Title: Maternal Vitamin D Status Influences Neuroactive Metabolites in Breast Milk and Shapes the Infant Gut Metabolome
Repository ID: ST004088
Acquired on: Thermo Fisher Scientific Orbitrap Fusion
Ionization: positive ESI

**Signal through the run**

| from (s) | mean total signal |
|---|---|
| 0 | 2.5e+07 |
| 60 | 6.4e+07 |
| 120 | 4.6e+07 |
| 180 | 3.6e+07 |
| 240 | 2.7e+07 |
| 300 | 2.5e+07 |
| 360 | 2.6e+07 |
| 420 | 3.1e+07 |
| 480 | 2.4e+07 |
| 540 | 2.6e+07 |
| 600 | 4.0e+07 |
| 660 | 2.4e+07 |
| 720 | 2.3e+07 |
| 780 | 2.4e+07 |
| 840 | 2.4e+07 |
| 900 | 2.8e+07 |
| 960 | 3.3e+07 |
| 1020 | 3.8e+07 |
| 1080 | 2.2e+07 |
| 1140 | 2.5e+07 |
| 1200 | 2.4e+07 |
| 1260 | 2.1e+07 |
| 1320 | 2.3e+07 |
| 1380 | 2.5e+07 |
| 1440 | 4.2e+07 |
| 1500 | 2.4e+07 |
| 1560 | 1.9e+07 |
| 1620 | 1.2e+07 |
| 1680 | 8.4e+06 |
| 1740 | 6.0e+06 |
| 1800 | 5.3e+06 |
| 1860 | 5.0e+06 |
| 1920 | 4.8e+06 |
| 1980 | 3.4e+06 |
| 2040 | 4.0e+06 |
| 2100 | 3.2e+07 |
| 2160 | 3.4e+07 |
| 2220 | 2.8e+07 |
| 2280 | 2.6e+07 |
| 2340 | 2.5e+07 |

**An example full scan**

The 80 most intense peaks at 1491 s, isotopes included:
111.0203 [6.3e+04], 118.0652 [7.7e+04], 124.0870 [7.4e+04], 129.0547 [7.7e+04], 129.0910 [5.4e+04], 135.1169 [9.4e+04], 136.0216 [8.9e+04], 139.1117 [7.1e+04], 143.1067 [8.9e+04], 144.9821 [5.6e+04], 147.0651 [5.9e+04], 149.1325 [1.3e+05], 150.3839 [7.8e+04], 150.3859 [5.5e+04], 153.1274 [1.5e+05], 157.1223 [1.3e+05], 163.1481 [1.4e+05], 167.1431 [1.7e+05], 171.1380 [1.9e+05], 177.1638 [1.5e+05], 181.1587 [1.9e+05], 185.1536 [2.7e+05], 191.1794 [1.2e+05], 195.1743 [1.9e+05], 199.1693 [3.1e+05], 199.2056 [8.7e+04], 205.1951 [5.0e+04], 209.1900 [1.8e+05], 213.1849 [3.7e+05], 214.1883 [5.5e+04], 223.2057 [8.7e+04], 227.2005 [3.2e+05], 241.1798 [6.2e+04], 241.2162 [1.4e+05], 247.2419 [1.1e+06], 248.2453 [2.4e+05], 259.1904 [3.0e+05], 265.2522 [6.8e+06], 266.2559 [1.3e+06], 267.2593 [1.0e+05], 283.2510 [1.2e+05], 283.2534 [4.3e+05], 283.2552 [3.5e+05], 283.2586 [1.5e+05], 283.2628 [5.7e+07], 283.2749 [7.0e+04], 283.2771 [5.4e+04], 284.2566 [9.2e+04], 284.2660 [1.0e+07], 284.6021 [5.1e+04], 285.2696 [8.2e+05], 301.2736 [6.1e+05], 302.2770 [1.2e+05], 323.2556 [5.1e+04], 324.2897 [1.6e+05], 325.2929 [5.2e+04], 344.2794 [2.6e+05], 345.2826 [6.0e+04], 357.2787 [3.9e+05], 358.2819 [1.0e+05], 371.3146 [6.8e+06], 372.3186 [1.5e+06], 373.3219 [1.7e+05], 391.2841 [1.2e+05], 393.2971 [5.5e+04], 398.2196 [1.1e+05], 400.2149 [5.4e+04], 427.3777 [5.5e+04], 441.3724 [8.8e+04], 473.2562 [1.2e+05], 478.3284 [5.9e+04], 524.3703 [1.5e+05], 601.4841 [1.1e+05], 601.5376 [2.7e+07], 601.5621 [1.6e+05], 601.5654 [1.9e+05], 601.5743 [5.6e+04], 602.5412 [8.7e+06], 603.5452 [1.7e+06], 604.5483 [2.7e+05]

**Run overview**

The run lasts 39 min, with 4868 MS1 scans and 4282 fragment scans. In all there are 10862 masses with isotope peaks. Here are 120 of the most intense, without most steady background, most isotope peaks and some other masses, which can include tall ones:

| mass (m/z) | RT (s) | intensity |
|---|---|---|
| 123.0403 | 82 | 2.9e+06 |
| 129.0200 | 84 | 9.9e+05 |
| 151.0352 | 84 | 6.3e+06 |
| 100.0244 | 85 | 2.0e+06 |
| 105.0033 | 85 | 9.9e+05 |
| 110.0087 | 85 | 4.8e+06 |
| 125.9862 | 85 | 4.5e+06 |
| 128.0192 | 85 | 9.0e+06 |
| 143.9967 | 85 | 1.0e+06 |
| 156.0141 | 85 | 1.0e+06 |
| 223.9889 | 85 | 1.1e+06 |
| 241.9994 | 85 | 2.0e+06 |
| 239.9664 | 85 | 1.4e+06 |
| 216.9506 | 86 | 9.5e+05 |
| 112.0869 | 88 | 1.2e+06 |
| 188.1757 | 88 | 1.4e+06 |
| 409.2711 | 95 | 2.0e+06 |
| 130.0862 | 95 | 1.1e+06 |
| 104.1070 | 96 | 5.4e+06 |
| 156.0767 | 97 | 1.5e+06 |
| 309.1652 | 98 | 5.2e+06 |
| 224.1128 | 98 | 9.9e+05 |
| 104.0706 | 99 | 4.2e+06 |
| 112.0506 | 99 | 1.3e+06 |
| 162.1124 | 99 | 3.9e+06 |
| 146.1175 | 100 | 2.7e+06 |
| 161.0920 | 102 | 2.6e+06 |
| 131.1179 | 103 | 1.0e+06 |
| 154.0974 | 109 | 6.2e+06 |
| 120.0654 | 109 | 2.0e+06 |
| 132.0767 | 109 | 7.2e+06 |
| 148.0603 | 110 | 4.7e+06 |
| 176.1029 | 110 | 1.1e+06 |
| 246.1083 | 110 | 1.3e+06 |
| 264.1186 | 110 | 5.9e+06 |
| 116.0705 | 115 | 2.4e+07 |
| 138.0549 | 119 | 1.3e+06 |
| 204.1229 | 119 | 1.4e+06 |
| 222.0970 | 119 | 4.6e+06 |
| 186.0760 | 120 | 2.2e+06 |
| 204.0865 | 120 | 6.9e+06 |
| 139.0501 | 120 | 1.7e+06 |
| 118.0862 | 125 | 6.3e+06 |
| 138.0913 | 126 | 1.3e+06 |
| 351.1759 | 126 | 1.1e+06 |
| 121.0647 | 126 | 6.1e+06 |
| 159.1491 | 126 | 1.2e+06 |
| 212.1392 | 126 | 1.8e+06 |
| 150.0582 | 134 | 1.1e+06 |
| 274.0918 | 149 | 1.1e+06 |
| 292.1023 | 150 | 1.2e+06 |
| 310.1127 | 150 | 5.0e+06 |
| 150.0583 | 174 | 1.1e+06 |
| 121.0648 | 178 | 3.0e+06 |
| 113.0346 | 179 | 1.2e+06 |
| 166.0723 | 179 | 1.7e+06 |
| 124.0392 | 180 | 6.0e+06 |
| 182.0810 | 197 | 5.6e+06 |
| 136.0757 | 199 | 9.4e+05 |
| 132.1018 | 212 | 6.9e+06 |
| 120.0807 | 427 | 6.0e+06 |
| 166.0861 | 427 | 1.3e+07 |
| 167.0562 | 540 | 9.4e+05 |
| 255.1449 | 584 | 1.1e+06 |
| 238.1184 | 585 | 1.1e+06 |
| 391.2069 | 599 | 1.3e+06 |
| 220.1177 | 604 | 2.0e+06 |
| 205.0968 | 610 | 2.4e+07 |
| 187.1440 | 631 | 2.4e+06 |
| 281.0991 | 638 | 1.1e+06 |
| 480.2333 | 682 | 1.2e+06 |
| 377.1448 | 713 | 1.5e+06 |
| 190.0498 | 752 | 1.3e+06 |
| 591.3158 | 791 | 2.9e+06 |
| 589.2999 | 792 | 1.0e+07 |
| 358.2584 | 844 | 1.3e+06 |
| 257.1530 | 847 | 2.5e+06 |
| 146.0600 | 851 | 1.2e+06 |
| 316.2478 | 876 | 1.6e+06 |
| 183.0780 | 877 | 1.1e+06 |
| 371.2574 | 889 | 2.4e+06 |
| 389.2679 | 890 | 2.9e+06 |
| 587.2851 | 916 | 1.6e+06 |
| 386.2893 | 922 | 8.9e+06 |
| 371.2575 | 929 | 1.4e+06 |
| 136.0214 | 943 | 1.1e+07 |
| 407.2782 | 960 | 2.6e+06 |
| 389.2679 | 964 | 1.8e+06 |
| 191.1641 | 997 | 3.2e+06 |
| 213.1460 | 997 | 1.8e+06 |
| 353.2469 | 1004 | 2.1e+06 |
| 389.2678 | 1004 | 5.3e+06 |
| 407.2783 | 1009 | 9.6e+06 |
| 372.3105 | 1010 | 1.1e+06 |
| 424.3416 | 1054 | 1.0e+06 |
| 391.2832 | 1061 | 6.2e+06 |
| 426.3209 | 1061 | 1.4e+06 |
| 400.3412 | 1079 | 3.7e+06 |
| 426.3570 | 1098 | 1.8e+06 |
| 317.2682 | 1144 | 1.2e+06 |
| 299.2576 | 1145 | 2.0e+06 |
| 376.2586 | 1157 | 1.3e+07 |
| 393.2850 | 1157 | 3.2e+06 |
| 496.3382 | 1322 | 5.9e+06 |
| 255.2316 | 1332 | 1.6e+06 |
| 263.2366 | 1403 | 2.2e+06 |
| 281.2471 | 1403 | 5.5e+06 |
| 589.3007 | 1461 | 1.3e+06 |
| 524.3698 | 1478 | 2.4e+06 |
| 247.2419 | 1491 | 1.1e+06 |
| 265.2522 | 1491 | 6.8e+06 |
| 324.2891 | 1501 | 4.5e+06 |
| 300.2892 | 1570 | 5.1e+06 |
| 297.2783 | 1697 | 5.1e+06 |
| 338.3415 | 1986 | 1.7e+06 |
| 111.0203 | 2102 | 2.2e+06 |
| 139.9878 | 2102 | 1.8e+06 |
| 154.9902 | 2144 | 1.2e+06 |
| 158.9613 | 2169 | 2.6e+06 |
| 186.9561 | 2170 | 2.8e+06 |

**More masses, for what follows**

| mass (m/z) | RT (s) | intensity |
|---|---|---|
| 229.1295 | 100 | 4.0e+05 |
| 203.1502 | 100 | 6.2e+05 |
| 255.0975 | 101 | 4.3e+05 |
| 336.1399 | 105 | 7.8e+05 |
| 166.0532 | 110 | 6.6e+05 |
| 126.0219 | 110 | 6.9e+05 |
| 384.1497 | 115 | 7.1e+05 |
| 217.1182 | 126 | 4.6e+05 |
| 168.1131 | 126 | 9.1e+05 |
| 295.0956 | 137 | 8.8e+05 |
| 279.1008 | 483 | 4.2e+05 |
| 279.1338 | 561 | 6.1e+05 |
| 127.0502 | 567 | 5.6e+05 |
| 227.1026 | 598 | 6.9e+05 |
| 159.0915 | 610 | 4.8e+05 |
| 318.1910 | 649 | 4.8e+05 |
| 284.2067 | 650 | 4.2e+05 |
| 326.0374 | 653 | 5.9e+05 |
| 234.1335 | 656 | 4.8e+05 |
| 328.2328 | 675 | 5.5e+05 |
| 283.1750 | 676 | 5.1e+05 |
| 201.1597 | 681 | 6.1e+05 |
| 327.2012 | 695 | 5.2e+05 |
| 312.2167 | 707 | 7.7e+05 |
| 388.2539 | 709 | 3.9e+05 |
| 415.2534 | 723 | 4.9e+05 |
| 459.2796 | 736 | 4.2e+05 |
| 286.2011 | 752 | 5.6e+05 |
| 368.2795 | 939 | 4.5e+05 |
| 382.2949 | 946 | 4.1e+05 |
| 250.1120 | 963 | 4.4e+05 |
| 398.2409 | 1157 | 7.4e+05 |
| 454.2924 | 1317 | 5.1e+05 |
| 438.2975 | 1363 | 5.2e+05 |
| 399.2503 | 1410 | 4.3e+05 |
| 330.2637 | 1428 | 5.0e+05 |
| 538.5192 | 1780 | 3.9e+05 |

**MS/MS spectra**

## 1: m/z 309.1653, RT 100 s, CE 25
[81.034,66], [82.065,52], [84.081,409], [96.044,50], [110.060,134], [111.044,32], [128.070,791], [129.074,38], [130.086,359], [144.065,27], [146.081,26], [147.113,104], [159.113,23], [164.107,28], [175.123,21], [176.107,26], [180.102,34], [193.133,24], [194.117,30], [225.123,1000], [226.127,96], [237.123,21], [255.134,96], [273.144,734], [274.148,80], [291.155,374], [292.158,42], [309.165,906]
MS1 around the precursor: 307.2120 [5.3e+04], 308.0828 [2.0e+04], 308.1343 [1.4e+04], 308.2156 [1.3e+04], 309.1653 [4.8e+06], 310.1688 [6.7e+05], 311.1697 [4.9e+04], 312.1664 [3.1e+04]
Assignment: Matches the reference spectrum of fructosyl-lysine. Formula C12H24N2O7, ion [M+H]+, structure NC(CCCCNCC(=O)C(O)C(O)C(O)CO)C(=O)O.

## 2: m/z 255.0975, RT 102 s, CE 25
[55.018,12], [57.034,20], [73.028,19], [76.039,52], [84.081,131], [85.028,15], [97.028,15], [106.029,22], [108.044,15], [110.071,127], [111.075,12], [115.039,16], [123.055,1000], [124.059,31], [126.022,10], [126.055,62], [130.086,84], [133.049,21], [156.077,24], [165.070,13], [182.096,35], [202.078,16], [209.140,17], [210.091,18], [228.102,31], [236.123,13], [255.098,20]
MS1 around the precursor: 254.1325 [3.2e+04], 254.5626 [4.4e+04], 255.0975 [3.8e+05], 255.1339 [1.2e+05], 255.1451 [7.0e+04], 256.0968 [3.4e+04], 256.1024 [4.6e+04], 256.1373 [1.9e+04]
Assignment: [M]+ of C11H15N2O5. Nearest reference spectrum Nicotinamide riboside, NC(=O)c1ccc[n+](C2OC(CO)C(O)C2O)c1; the fit is partial, so an isomer is as likely. Compound class: Organooxygen compounds.

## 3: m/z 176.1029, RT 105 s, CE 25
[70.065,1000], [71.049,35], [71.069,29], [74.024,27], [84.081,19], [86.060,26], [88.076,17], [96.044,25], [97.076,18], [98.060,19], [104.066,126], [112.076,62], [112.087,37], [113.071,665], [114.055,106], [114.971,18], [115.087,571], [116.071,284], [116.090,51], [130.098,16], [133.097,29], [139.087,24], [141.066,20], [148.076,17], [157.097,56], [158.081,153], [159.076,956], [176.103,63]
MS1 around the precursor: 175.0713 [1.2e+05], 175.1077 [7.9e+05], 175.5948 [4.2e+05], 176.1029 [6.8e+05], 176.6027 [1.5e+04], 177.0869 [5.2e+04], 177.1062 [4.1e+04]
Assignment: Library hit: Citrulline; C6H13N3O3; [M+H]+; C(N)(CCCNC(=N)O)C(=O)O. Isomers are not excluded.

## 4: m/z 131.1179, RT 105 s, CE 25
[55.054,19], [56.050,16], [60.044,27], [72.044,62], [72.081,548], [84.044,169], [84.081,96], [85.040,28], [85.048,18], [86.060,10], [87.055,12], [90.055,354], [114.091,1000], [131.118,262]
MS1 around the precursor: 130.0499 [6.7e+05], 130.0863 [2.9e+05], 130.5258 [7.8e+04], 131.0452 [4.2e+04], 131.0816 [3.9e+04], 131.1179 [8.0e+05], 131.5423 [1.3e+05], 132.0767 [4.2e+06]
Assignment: Neutral formula C6H14N2O ([M+H]+); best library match N-acetylputrescine, SMILES CC(=O)NCCCCN. (Organic acids and derivatives > Carboximidic acids and derivatives)

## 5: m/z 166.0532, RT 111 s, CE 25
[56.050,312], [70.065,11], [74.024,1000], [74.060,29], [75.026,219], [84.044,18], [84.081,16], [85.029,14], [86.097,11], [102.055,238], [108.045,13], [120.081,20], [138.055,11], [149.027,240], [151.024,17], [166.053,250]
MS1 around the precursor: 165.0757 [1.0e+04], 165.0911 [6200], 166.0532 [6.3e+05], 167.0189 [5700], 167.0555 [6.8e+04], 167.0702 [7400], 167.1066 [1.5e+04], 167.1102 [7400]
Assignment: Level 2: Methionine sulfoxide | C5H11NO3S | [M+H]+ | C[S+]([O-])CCC(N)C(=O)O Isomers are not excluded.

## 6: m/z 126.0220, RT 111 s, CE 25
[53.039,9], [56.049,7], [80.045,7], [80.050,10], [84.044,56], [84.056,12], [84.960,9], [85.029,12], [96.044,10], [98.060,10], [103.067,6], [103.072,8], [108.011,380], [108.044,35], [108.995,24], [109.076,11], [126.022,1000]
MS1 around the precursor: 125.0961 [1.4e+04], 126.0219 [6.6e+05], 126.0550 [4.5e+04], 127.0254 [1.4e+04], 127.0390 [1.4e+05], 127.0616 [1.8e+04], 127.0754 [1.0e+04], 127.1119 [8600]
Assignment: C2H7NO3S, seen as [M+H]+; assigned to Taurine, NCCS(=O)(=O)O. Estimated probability 0.96. Likely class: Organic sulfonic acids and derivatives.
Candidates for C2H7NO3S [M+H]+, with the chance of each:
96% Taurine, NCCS(=O)(=O)O
4% something else

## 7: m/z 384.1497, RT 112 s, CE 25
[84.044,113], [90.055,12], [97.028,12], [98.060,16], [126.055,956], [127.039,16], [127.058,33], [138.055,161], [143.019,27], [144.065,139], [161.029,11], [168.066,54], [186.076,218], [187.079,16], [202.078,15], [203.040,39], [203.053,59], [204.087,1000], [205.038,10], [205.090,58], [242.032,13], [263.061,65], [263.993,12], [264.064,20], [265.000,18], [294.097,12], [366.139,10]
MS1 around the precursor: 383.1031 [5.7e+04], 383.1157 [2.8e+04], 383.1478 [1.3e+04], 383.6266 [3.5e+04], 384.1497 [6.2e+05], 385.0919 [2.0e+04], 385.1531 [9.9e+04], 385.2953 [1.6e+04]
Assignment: Level 2: Gal.beta.1-4GlcNAc | C14H25NO11 | [M+H]+ | CC(=O)NC1C(O)OC(CO)C(OC2OC(CO)C(O)C(O)C2O)C1O Alternative with the same formula: Glycan Lacto-N-biose (CC(=O)NC1C(O)OC(CO)C(O)C1OC1OC(CO)C(O)C(O)C1O). Compound class: Organic oxygen compounds / Organooxygen compounds.

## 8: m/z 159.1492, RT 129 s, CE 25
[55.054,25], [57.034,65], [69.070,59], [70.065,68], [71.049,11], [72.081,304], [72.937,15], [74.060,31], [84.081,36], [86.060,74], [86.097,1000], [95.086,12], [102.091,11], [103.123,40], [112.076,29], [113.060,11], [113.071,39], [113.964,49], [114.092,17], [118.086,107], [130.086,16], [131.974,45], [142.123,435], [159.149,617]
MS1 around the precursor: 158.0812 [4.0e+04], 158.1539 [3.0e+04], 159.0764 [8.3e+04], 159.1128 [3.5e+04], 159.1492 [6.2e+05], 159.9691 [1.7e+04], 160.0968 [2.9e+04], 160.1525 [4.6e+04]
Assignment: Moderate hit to C3:0 Cadaverine, CCC(=O)NCCCCCN; C8H18N2O as [M+H]+. The formula is firmer than the structure. Could also be putrescine-C4:0 (CCCC(=O)NCCCCN).

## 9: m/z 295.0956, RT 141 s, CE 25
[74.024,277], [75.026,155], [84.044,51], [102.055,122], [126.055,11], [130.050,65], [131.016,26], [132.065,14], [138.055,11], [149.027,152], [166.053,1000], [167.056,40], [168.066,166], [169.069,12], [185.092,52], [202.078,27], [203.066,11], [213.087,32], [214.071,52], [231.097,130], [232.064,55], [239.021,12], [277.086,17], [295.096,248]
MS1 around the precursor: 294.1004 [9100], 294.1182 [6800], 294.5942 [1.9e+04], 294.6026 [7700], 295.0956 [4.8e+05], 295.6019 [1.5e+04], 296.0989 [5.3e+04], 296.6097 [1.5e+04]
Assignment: [M+H]+ of C10H18N2O6S; best candidate, uncertain: gamma-Glutamyl-methionine sulfoxide, C[S+]([O-])CCC(NC(=O)CCC(N)C(=O)O)C(=O)O. Estimated probability 0.54. Likely class: Carboxylic acids and derivatives.
Candidates for C10H18N2O6S [M+H]+, with the chance of each:
54% gamma-Glutamyl-methionine sulfoxide, C[S+]([O-])CCC(NC(=O)CCC(N)C(=O)O)C(=O)O
4% C[S+]([O-])CCC(NC(=O)C(N)CCC(=O)O)C(=O)O
42% something else

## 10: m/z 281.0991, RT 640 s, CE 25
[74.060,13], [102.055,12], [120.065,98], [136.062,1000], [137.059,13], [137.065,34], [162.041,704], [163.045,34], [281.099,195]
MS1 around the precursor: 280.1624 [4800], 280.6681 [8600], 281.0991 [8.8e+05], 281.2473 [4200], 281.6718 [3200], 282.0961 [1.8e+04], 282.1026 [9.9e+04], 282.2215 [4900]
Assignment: [M+H]+ of C10H12N6O4; best candidate, uncertain: 3-hydroxy-2-(7H-purin-6-ylcarbamoylamino)butanoic acid, CC(O)C(NC(=O)Nc1ncnc2nc[nH]c12)C(=O)O. Estimated probability 0.66.
Candidates for C10H12N6O4 [M+H]+, with the chance of each:
66% 3-hydroxy-2-(7H-purin-6-ylcarbamoylamino)butanoic acid, CC(O)C(NC(=O)Nc1ncnc2nc[nH]c12)C(=O)O
34% something else

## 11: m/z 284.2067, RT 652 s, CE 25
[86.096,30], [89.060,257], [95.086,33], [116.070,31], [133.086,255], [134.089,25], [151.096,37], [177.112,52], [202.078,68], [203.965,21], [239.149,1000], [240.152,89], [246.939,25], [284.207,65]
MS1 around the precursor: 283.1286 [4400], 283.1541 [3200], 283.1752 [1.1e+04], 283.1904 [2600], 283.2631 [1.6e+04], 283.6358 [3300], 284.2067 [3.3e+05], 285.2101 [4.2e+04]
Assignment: [M+NH4]+ of C12H26O6; best candidate, uncertain: 3,6,9,12,15-Pentaoxaheptadecan-1-ol, CCOCCOCCOCCOCCOCCO. Estimated probability 0.53. Likely class: Organooxygen compounds.
Candidates for C12H26O6 [M+NH4]+, with the chance of each:
53% 3,6,9,12,15-Pentaoxaheptadecan-1-ol, CCOCCOCCOCCOCCOCCO
47% something else

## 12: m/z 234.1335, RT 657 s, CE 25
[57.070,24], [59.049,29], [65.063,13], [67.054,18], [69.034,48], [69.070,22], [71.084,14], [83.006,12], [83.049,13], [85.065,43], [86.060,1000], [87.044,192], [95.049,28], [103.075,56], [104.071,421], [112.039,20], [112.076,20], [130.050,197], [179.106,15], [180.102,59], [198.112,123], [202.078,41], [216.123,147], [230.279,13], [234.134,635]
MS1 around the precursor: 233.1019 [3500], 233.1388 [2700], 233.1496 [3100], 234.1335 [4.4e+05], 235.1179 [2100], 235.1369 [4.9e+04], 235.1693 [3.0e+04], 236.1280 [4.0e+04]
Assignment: [M+H]+ of Hopantenic acid (C10H19NO5); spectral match. CC(C)(CO)C(O)C(=O)NCCCC(=O)O Isomers are not excluded.

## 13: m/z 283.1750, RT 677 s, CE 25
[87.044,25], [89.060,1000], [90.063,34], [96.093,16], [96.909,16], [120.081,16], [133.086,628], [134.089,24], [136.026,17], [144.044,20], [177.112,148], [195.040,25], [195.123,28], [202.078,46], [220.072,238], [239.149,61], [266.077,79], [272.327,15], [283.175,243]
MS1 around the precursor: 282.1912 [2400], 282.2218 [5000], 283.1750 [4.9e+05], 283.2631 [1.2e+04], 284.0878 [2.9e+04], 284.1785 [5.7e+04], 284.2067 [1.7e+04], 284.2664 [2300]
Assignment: Level 2: Hexaethylene glycol | C12H26O7 | [M+H]+ | OCCOCCOCCOCCOCCOCCO

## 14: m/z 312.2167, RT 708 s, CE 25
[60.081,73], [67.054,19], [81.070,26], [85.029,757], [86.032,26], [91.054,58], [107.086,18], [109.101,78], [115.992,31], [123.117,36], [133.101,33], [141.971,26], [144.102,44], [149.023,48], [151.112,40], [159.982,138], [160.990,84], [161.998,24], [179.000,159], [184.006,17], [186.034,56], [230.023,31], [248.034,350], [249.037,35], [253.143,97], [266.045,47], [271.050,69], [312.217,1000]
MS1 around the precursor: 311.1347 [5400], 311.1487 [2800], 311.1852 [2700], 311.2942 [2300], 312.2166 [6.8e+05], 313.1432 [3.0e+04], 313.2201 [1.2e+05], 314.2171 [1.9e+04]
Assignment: Fragments are those of a acylcarnitine. Mass fits CAR 10:2, C17H29NO4, as [M+H]+. Double-bond position and branching are not determined.

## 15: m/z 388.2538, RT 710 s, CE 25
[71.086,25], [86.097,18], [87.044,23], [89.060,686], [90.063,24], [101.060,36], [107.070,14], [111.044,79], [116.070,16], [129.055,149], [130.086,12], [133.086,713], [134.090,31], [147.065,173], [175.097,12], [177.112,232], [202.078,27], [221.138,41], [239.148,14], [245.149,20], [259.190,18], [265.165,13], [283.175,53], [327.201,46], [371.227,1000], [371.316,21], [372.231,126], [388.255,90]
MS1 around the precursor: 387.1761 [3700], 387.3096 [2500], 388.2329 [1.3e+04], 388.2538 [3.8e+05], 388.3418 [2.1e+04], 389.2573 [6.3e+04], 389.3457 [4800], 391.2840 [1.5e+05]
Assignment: Likely Octaethylene glycol, OCCOCCOCCOCCOCCOCCOCCOCCO (C16H34O9, [M+NH4]+). Estimated probability 0.90. Likely class: Organooxygen compounds.
Candidates for C16H34O9 [M+NH4]+, with the chance of each:
90% Octaethylene glycol, OCCOCCOCCOCCOCCOCCOCCOCCO
10% something else

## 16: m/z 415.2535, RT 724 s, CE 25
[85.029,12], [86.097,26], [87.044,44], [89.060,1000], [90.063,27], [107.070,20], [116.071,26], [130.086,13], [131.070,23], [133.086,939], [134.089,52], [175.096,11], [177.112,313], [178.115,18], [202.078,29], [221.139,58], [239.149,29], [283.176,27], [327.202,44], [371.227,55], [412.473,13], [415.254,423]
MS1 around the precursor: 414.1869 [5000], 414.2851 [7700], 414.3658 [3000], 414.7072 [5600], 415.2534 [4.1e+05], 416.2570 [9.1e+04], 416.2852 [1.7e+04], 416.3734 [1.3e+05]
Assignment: [M+H]+ of Nonaethylene glycol (C18H38O10); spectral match. C(COCCOCCOCCO)OCCOCCOCCOCCOCCO

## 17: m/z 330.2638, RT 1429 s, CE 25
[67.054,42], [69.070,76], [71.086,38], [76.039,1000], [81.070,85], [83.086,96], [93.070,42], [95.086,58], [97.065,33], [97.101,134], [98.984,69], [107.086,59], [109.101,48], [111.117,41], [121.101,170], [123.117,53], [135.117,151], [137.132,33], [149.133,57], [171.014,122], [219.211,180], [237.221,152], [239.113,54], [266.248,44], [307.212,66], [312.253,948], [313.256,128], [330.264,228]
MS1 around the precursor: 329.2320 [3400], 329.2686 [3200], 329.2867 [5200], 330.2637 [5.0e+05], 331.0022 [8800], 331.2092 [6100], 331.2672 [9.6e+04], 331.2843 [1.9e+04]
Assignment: C18H35NO4, seen as [M+H]+. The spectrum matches 3-hydroxyhexadecanoyl glycine, C(CCCCCC)CCCCCCC(O)CC(=O)NCC(=O)O (MSI level 2). Chain isomers are possible. (Organic acids and derivatives > Carboxylic acids and derivatives)

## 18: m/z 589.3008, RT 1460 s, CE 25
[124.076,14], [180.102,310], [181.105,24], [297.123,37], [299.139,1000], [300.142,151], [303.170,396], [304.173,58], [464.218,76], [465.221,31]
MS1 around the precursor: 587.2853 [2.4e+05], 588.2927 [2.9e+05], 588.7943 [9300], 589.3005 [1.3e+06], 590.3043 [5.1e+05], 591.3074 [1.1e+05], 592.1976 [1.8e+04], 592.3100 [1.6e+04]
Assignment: [M+H]+ of C33H40N4O6; a weak lead is C=CC1=C(C)C(Cc2[nH]c(Cc3[nH]c(C=C4NC(=O)C(C)=C4CC)c(C)c3CCC(=O)O)c(CCC(=O)O)c2C)NC1=O or something close to it. Estimated probability 0.51. Likely class: Tetrapyrroles and derivatives.

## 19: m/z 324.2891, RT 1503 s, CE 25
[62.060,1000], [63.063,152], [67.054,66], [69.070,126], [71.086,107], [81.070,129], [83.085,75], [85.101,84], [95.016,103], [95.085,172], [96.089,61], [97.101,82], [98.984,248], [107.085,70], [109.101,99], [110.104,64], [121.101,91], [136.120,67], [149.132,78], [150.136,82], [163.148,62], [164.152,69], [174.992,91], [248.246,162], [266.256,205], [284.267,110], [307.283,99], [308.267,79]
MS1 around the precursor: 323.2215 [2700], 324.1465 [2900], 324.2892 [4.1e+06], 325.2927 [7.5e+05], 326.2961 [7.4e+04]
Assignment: Fragments are those of a N-acylethanolamine. Mass fits NAE 18:2, C20H37NO2, as [M+H]+.

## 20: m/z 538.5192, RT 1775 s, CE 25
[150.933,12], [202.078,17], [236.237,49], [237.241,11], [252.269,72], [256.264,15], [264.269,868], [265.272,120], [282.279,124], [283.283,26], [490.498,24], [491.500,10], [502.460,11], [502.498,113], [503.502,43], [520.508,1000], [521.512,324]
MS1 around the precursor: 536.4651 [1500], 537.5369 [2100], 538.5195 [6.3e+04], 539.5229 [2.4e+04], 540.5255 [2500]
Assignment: Lipid: Cer 18:1;O2/16:0 (C34H67NO3, [M+H]+).

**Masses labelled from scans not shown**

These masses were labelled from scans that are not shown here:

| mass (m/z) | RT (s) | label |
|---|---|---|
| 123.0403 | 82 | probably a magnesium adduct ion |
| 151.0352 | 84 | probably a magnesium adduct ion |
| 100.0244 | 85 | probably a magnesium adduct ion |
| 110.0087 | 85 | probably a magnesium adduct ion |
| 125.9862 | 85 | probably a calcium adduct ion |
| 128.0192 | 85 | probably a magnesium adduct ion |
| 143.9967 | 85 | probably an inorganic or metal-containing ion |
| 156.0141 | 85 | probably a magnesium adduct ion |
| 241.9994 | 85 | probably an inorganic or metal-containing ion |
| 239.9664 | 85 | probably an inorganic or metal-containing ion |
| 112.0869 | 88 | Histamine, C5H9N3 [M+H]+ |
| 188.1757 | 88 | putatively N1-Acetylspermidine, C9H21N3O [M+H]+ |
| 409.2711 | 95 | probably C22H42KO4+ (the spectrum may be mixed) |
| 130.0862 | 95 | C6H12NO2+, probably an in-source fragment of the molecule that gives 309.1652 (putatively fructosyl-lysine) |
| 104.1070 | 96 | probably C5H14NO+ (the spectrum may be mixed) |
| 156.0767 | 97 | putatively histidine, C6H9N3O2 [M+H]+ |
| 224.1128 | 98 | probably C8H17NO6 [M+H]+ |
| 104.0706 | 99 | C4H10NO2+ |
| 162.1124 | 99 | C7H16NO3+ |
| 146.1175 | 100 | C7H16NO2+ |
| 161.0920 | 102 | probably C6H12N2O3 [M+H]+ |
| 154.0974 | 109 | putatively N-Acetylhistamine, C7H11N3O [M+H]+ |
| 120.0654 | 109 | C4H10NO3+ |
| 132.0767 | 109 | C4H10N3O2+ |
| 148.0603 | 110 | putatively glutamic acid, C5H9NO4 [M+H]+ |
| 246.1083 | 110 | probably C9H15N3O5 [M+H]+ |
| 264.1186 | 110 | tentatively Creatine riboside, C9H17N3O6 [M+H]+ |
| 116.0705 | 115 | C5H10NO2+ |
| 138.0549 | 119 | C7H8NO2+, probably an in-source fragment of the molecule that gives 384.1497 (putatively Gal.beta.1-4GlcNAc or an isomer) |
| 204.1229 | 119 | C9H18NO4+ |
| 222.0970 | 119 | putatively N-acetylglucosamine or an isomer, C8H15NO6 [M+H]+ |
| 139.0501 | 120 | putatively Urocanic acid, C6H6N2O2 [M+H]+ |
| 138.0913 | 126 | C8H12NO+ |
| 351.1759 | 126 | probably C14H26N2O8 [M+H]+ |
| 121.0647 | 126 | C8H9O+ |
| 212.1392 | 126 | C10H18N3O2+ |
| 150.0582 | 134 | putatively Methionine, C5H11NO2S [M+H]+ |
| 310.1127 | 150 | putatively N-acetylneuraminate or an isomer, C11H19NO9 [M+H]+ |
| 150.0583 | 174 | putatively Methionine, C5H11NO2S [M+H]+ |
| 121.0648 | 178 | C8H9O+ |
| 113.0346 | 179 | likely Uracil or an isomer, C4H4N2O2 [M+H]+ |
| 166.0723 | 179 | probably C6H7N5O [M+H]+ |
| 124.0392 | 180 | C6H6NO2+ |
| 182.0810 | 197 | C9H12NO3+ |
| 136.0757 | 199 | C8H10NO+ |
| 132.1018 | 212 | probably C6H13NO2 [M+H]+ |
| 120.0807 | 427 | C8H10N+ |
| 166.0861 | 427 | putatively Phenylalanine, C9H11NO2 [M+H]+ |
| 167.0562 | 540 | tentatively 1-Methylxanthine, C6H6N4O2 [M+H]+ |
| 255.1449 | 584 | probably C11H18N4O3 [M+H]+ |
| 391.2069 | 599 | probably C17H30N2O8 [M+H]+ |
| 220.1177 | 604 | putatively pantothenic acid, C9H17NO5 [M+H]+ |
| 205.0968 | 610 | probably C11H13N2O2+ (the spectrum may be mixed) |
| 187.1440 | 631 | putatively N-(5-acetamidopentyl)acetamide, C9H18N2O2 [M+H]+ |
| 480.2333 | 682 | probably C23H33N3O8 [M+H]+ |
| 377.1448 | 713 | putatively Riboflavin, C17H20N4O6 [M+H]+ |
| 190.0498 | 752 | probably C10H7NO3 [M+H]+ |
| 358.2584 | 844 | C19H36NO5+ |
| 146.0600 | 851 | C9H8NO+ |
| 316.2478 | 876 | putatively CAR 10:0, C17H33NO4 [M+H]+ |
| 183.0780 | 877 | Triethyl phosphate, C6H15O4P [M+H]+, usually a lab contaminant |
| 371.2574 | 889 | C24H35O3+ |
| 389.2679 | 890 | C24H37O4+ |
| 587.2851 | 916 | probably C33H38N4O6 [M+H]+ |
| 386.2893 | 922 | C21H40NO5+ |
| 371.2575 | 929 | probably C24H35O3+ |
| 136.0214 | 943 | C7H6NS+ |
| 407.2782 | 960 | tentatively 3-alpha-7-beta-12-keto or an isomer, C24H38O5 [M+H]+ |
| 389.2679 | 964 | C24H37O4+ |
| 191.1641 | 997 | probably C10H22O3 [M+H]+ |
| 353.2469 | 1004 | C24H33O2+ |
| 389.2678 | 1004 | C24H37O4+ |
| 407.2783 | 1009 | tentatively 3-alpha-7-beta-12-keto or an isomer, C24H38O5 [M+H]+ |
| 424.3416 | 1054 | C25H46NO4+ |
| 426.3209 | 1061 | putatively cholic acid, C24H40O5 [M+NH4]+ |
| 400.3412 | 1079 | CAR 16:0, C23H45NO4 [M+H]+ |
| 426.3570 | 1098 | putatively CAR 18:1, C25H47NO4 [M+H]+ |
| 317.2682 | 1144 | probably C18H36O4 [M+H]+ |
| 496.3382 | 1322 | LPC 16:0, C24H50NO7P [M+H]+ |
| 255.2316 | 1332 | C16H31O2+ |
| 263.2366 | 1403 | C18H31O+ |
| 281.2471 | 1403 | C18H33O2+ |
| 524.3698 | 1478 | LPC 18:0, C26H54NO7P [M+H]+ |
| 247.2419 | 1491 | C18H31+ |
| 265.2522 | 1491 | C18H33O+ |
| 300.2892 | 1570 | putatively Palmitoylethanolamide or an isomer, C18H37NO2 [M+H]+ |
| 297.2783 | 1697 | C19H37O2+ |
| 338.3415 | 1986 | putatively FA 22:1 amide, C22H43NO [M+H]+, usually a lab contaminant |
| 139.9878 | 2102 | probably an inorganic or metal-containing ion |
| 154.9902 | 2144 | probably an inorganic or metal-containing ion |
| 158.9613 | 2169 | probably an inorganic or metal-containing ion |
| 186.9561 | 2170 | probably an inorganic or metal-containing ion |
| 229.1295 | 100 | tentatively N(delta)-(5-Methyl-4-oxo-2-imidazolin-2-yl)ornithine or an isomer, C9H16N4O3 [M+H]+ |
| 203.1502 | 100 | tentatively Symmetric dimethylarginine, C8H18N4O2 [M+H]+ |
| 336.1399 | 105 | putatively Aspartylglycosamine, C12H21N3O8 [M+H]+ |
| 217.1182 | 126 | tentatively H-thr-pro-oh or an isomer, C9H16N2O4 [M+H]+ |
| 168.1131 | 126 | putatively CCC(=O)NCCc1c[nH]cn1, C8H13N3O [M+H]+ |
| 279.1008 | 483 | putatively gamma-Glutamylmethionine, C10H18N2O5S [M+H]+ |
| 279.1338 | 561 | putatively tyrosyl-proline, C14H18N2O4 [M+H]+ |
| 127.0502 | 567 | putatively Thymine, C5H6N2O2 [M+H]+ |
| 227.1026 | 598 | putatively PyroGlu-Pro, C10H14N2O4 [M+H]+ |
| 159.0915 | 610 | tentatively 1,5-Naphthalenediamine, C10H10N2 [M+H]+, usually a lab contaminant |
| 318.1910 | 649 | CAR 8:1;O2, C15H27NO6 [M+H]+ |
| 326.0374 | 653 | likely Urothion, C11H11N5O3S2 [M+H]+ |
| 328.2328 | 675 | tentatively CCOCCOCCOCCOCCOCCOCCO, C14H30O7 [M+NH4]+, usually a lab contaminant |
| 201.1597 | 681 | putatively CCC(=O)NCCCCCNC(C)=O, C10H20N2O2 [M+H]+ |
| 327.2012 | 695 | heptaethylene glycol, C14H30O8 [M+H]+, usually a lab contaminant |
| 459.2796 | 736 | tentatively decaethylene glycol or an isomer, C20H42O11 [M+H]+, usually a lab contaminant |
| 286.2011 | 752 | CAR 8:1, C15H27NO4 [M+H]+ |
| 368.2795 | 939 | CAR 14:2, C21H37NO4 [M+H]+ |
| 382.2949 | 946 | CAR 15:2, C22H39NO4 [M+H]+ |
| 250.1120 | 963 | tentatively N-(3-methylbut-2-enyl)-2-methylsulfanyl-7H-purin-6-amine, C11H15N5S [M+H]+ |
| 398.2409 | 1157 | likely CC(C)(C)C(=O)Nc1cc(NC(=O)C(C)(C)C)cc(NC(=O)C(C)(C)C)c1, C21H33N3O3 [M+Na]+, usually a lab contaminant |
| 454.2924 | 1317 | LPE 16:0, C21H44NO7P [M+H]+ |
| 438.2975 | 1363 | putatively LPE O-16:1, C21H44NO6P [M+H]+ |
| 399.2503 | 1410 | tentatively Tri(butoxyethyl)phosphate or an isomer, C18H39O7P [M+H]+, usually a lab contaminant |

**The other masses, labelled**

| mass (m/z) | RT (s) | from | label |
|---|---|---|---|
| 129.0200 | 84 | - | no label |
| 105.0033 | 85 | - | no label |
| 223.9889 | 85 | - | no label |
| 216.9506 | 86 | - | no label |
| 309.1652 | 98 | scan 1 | putatively fructosyl-lysine, C12H24N2O7 [M+H]+ |
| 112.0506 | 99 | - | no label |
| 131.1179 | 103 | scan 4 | putatively N-acetylputrescine, C6H14N2O [M+H]+ |
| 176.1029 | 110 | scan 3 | putatively Citrulline, C6H13N3O3 [M+H]+ |
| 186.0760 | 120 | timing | probably [M+H-2H2O]+ of the molecule that gives 222.0970 (putatively N-acetylglucosamine or an isomer) |
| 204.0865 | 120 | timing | probably [M+H-H2O]+ of the molecule that gives 222.0970 (putatively N-acetylglucosamine or an isomer) |
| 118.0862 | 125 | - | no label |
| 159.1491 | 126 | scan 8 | tentatively C3:0 Cadaverine or an isomer, C8H18N2O [M+H]+ |
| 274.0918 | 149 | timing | probably [M+H-2H2O]+ of the molecule that gives 310.1127 (putatively N-acetylneuraminate or an isomer) |
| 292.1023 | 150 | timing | probably [M+H-H2O]+ of the molecule that gives 310.1127 (putatively N-acetylneuraminate or an isomer) |
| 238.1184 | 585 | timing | probably [M+H-NH3]+ of the molecule that gives 255.1449 (C11H18N4O3) |
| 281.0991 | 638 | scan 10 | tentatively 3-hydroxy-2-(7H-purin-6-ylcarbamoylamino)butanoic acid, C10H12N6O4 [M+H]+ |
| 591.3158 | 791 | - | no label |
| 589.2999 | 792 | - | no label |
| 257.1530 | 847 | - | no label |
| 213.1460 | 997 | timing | probably [M+Na]+ of the molecule that gives 191.1641 (C10H22O3) |
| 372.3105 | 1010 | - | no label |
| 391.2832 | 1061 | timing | probably [M+H-H2O]+ of the molecule that gives 426.3209 (putatively cholic acid) |
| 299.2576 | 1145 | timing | probably [M+H-H2O]+ of the molecule that gives 317.2682 (C18H36O4) |
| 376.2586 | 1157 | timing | probably [M+H]+ of the molecule that gives 398.2409 (C21H33N3O3), usually a lab contaminant |
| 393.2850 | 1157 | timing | probably [M+NH4]+ of the molecule that gives 398.2409 (C21H33N3O3), usually a lab contaminant |
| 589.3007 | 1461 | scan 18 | tentatively C=CC1=C(C)C(Cc2[nH]c(Cc3[nH]c(C=C4NC(=O)C(C)=C4CC)c(C)c3CCC(=O)O)c(CCC(=O)O)c2C)NC1=O or an isomer, C33H40N4O6 [M+H]+ |
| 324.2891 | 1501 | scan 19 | NAE 18:2, C20H37NO2 [M+H]+ |
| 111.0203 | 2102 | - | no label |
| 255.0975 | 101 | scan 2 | tentatively Nicotinamide riboside or an isomer, C11H15N2O5 [M]+ |
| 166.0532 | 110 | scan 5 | putatively Methionine sulfoxide, C5H11NO3S [M+H]+ |
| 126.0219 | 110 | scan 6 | Taurine, C2H7NO3S [M+H]+ |
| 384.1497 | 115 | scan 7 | putatively Gal.beta.1-4GlcNAc or an isomer, C14H25NO11 [M+H]+ |
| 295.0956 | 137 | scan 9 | tentatively gamma-Glutamyl-methionine sulfoxide, C10H18N2O6S [M+H]+ |
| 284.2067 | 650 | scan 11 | tentatively 3,6,9,12,15-Pentaoxaheptadecan-1-ol, C12H26O6 [M+NH4]+, usually a lab contaminant |
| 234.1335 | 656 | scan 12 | putatively Hopantenic acid, C10H19NO5 [M+H]+ |
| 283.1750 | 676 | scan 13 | putatively Hexaethylene glycol, C12H26O7 [M+H]+, usually a lab contaminant |
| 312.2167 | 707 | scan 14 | CAR 10:2, C17H29NO4 [M+H]+ |
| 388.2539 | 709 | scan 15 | likely Octaethylene glycol, C16H34O9 [M+NH4]+, usually a lab contaminant |
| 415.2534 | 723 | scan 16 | putatively Nonaethylene glycol, C18H38O10 [M+H]+, usually a lab contaminant |
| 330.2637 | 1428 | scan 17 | putatively 3-hydroxyhexadecanoyl glycine or an isomer, C18H35NO4 [M+H]+ |
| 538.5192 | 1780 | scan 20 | Cer 18:1;O2/16:0, C34H67NO3 [M+H]+ |

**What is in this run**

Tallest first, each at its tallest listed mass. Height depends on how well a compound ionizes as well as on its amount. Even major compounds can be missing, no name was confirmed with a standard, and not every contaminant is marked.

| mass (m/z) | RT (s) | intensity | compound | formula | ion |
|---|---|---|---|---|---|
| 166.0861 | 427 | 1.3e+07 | putatively Phenylalanine | C9H11NO2 | [M+H]+ |
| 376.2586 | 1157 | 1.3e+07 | likely CC(C)(C)C(=O)Nc1cc(NC(=O)C(C)(C)C)cc(NC(=O)C(C)(C)C)c1, usually a lab contaminant | C21H33N3O3 | probably [M+H]+ |
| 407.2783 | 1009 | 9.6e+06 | tentatively 3-alpha-7-beta-12-keto or an isomer | C24H38O5 | [M+H]+ |
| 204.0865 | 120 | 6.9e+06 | putatively N-acetylglucosamine or an isomer | C8H15NO6 | probably [M+H-H2O]+ |
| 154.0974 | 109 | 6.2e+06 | putatively N-Acetylhistamine | C7H11N3O | [M+H]+ |
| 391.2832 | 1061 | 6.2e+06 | putatively cholic acid | C24H40O5 | probably [M+H-H2O]+ |
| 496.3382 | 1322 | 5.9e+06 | LPC 16:0 | C24H50NO7P | [M+H]+ |
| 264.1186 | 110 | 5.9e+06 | tentatively Creatine riboside | C9H17N3O6 | [M+H]+ |
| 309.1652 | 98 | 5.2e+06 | putatively fructosyl-lysine | C12H24N2O7 | [M+H]+ |
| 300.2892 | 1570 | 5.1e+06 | putatively Palmitoylethanolamide or an isomer | C18H37NO2 | [M+H]+ |
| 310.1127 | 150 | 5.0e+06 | putatively N-acetylneuraminate or an isomer | C11H19NO9 | [M+H]+ |
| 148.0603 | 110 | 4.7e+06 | putatively glutamic acid | C5H9NO4 | [M+H]+ |
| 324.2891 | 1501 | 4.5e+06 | NAE 18:2 | C20H37NO2 | [M+H]+ |
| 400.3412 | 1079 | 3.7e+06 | CAR 16:0 | C23H45NO4 | [M+H]+ |
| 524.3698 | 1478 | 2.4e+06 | LPC 18:0 | C26H54NO7P | [M+H]+ |
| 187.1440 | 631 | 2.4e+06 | putatively N-(5-acetamidopentyl)acetamide | C9H18N2O2 | [M+H]+ |
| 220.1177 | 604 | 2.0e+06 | putatively pantothenic acid | C9H17NO5 | [M+H]+ |
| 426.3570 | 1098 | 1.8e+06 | putatively CAR 18:1 | C25H47NO4 | [M+H]+ |
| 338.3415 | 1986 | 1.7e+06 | putatively FA 22:1 amide, usually a lab contaminant | C22H43NO | [M+H]+ |
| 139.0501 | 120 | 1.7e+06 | putatively Urocanic acid | C6H6N2O2 | [M+H]+ |
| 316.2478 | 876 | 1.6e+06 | putatively CAR 10:0 | C17H33NO4 | [M+H]+ |
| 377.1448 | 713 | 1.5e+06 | putatively Riboflavin | C17H20N4O6 | [M+H]+ |
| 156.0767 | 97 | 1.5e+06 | putatively histidine | C6H9N3O2 | [M+H]+ |
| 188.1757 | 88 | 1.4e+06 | putatively N1-Acetylspermidine | C9H21N3O | [M+H]+ |
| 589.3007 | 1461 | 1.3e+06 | tentatively C=CC1=C(C)C(Cc2[nH]c(Cc3[nH]c(C=C4NC(=O)C(C)=C4CC)c(C)c3CCC(=O)O)c(CCC(=O)O)c2C)NC1=O or an isomer | C33H40N4O6 | [M+H]+ |
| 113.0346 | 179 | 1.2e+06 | likely Uracil or an isomer | C4H4N2O2 | [M+H]+ |
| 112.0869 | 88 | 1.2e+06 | Histamine | C5H9N3 | [M+H]+ |
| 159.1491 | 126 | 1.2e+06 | tentatively C3:0 Cadaverine or an isomer | C8H18N2O | [M+H]+ |
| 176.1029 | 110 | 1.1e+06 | putatively Citrulline | C6H13N3O3 | [M+H]+ |
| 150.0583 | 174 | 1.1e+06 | putatively Methionine | C5H11NO2S | [M+H]+ |
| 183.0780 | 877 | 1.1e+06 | Triethyl phosphate, usually a lab contaminant | C6H15O4P | [M+H]+ |
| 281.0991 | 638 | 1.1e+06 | tentatively 3-hydroxy-2-(7H-purin-6-ylcarbamoylamino)butanoic acid | C10H12N6O4 | [M+H]+ |
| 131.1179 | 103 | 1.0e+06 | putatively N-acetylputrescine | C6H14N2O | [M+H]+ |
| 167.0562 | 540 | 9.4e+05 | tentatively 1-Methylxanthine | C6H6N4O2 | [M+H]+ |
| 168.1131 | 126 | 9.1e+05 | putatively CCC(=O)NCCc1c[nH]cn1 | C8H13N3O | [M+H]+ |
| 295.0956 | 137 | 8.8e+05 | tentatively gamma-Glutamyl-methionine sulfoxide | C10H18N2O6S | [M+H]+ |
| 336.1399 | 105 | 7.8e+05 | putatively Aspartylglycosamine | C12H21N3O8 | [M+H]+ |
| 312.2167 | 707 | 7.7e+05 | CAR 10:2 | C17H29NO4 | [M+H]+ |
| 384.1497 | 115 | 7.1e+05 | putatively Gal.beta.1-4GlcNAc or an isomer | C14H25NO11 | [M+H]+ |
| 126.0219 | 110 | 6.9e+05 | Taurine | C2H7NO3S | [M+H]+ |
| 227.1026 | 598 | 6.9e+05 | putatively PyroGlu-Pro | C10H14N2O4 | [M+H]+ |
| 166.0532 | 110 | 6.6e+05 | putatively Methionine sulfoxide | C5H11NO3S | [M+H]+ |
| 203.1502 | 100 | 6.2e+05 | tentatively Symmetric dimethylarginine | C8H18N4O2 | [M+H]+ |
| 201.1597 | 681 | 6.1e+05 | putatively CCC(=O)NCCCCCNC(C)=O | C10H20N2O2 | [M+H]+ |
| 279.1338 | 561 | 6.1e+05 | putatively tyrosyl-proline | C14H18N2O4 | [M+H]+ |
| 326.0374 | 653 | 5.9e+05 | likely Urothion | C11H11N5O3S2 | [M+H]+ |
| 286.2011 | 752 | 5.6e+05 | CAR 8:1 | C15H27NO4 | [M+H]+ |
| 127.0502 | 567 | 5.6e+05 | putatively Thymine | C5H6N2O2 | [M+H]+ |
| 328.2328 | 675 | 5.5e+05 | tentatively CCOCCOCCOCCOCCOCCOCCO, usually a lab contaminant | C14H30O7 | [M+NH4]+ |
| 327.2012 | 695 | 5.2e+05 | heptaethylene glycol, usually a lab contaminant | C14H30O8 | [M+H]+ |
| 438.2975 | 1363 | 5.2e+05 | putatively LPE O-16:1 | C21H44NO6P | [M+H]+ |
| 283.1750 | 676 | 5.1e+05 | putatively Hexaethylene glycol, usually a lab contaminant | C12H26O7 | [M+H]+ |
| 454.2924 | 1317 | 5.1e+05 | LPE 16:0 | C21H44NO7P | [M+H]+ |
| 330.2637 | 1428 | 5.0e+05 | putatively 3-hydroxyhexadecanoyl glycine or an isomer | C18H35NO4 | [M+H]+ |
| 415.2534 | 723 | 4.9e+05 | putatively Nonaethylene glycol, usually a lab contaminant | C18H38O10 | [M+H]+ |
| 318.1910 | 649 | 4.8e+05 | CAR 8:1;O2 | C15H27NO6 | [M+H]+ |
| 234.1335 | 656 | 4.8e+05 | putatively Hopantenic acid | C10H19NO5 | [M+H]+ |
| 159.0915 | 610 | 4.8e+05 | tentatively 1,5-Naphthalenediamine, usually a lab contaminant | C10H10N2 | [M+H]+ |
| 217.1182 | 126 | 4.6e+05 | tentatively H-thr-pro-oh or an isomer | C9H16N2O4 | [M+H]+ |
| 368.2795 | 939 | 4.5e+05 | CAR 14:2 | C21H37NO4 | [M+H]+ |
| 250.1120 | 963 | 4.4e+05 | tentatively N-(3-methylbut-2-enyl)-2-methylsulfanyl-7H-purin-6-amine | C11H15N5S | [M+H]+ |
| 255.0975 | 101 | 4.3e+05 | tentatively Nicotinamide riboside or an isomer | C11H15N2O5 | [M]+ |
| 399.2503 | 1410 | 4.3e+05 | tentatively Tri(butoxyethyl)phosphate or an isomer, usually a lab contaminant | C18H39O7P | [M+H]+ |
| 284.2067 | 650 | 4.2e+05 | tentatively 3,6,9,12,15-Pentaoxaheptadecan-1-ol, usually a lab contaminant | C12H26O6 | [M+NH4]+ |
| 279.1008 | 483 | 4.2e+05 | putatively gamma-Glutamylmethionine | C10H18N2O5S | [M+H]+ |
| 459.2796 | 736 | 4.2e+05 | tentatively decaethylene glycol or an isomer, usually a lab contaminant | C20H42O11 | [M+H]+ |
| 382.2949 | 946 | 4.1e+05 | CAR 15:2 | C22H39NO4 | [M+H]+ |
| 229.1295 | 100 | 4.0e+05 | tentatively N(delta)-(5-Methyl-4-oxo-2-imidazolin-2-yl)ornithine or an isomer | C9H16N4O3 | [M+H]+ |
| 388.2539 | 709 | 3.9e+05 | likely Octaethylene glycol, usually a lab contaminant | C16H34O9 | [M+NH4]+ |
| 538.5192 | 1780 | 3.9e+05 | Cer 18:1;O2/16:0 | C34H67NO3 | [M+H]+ |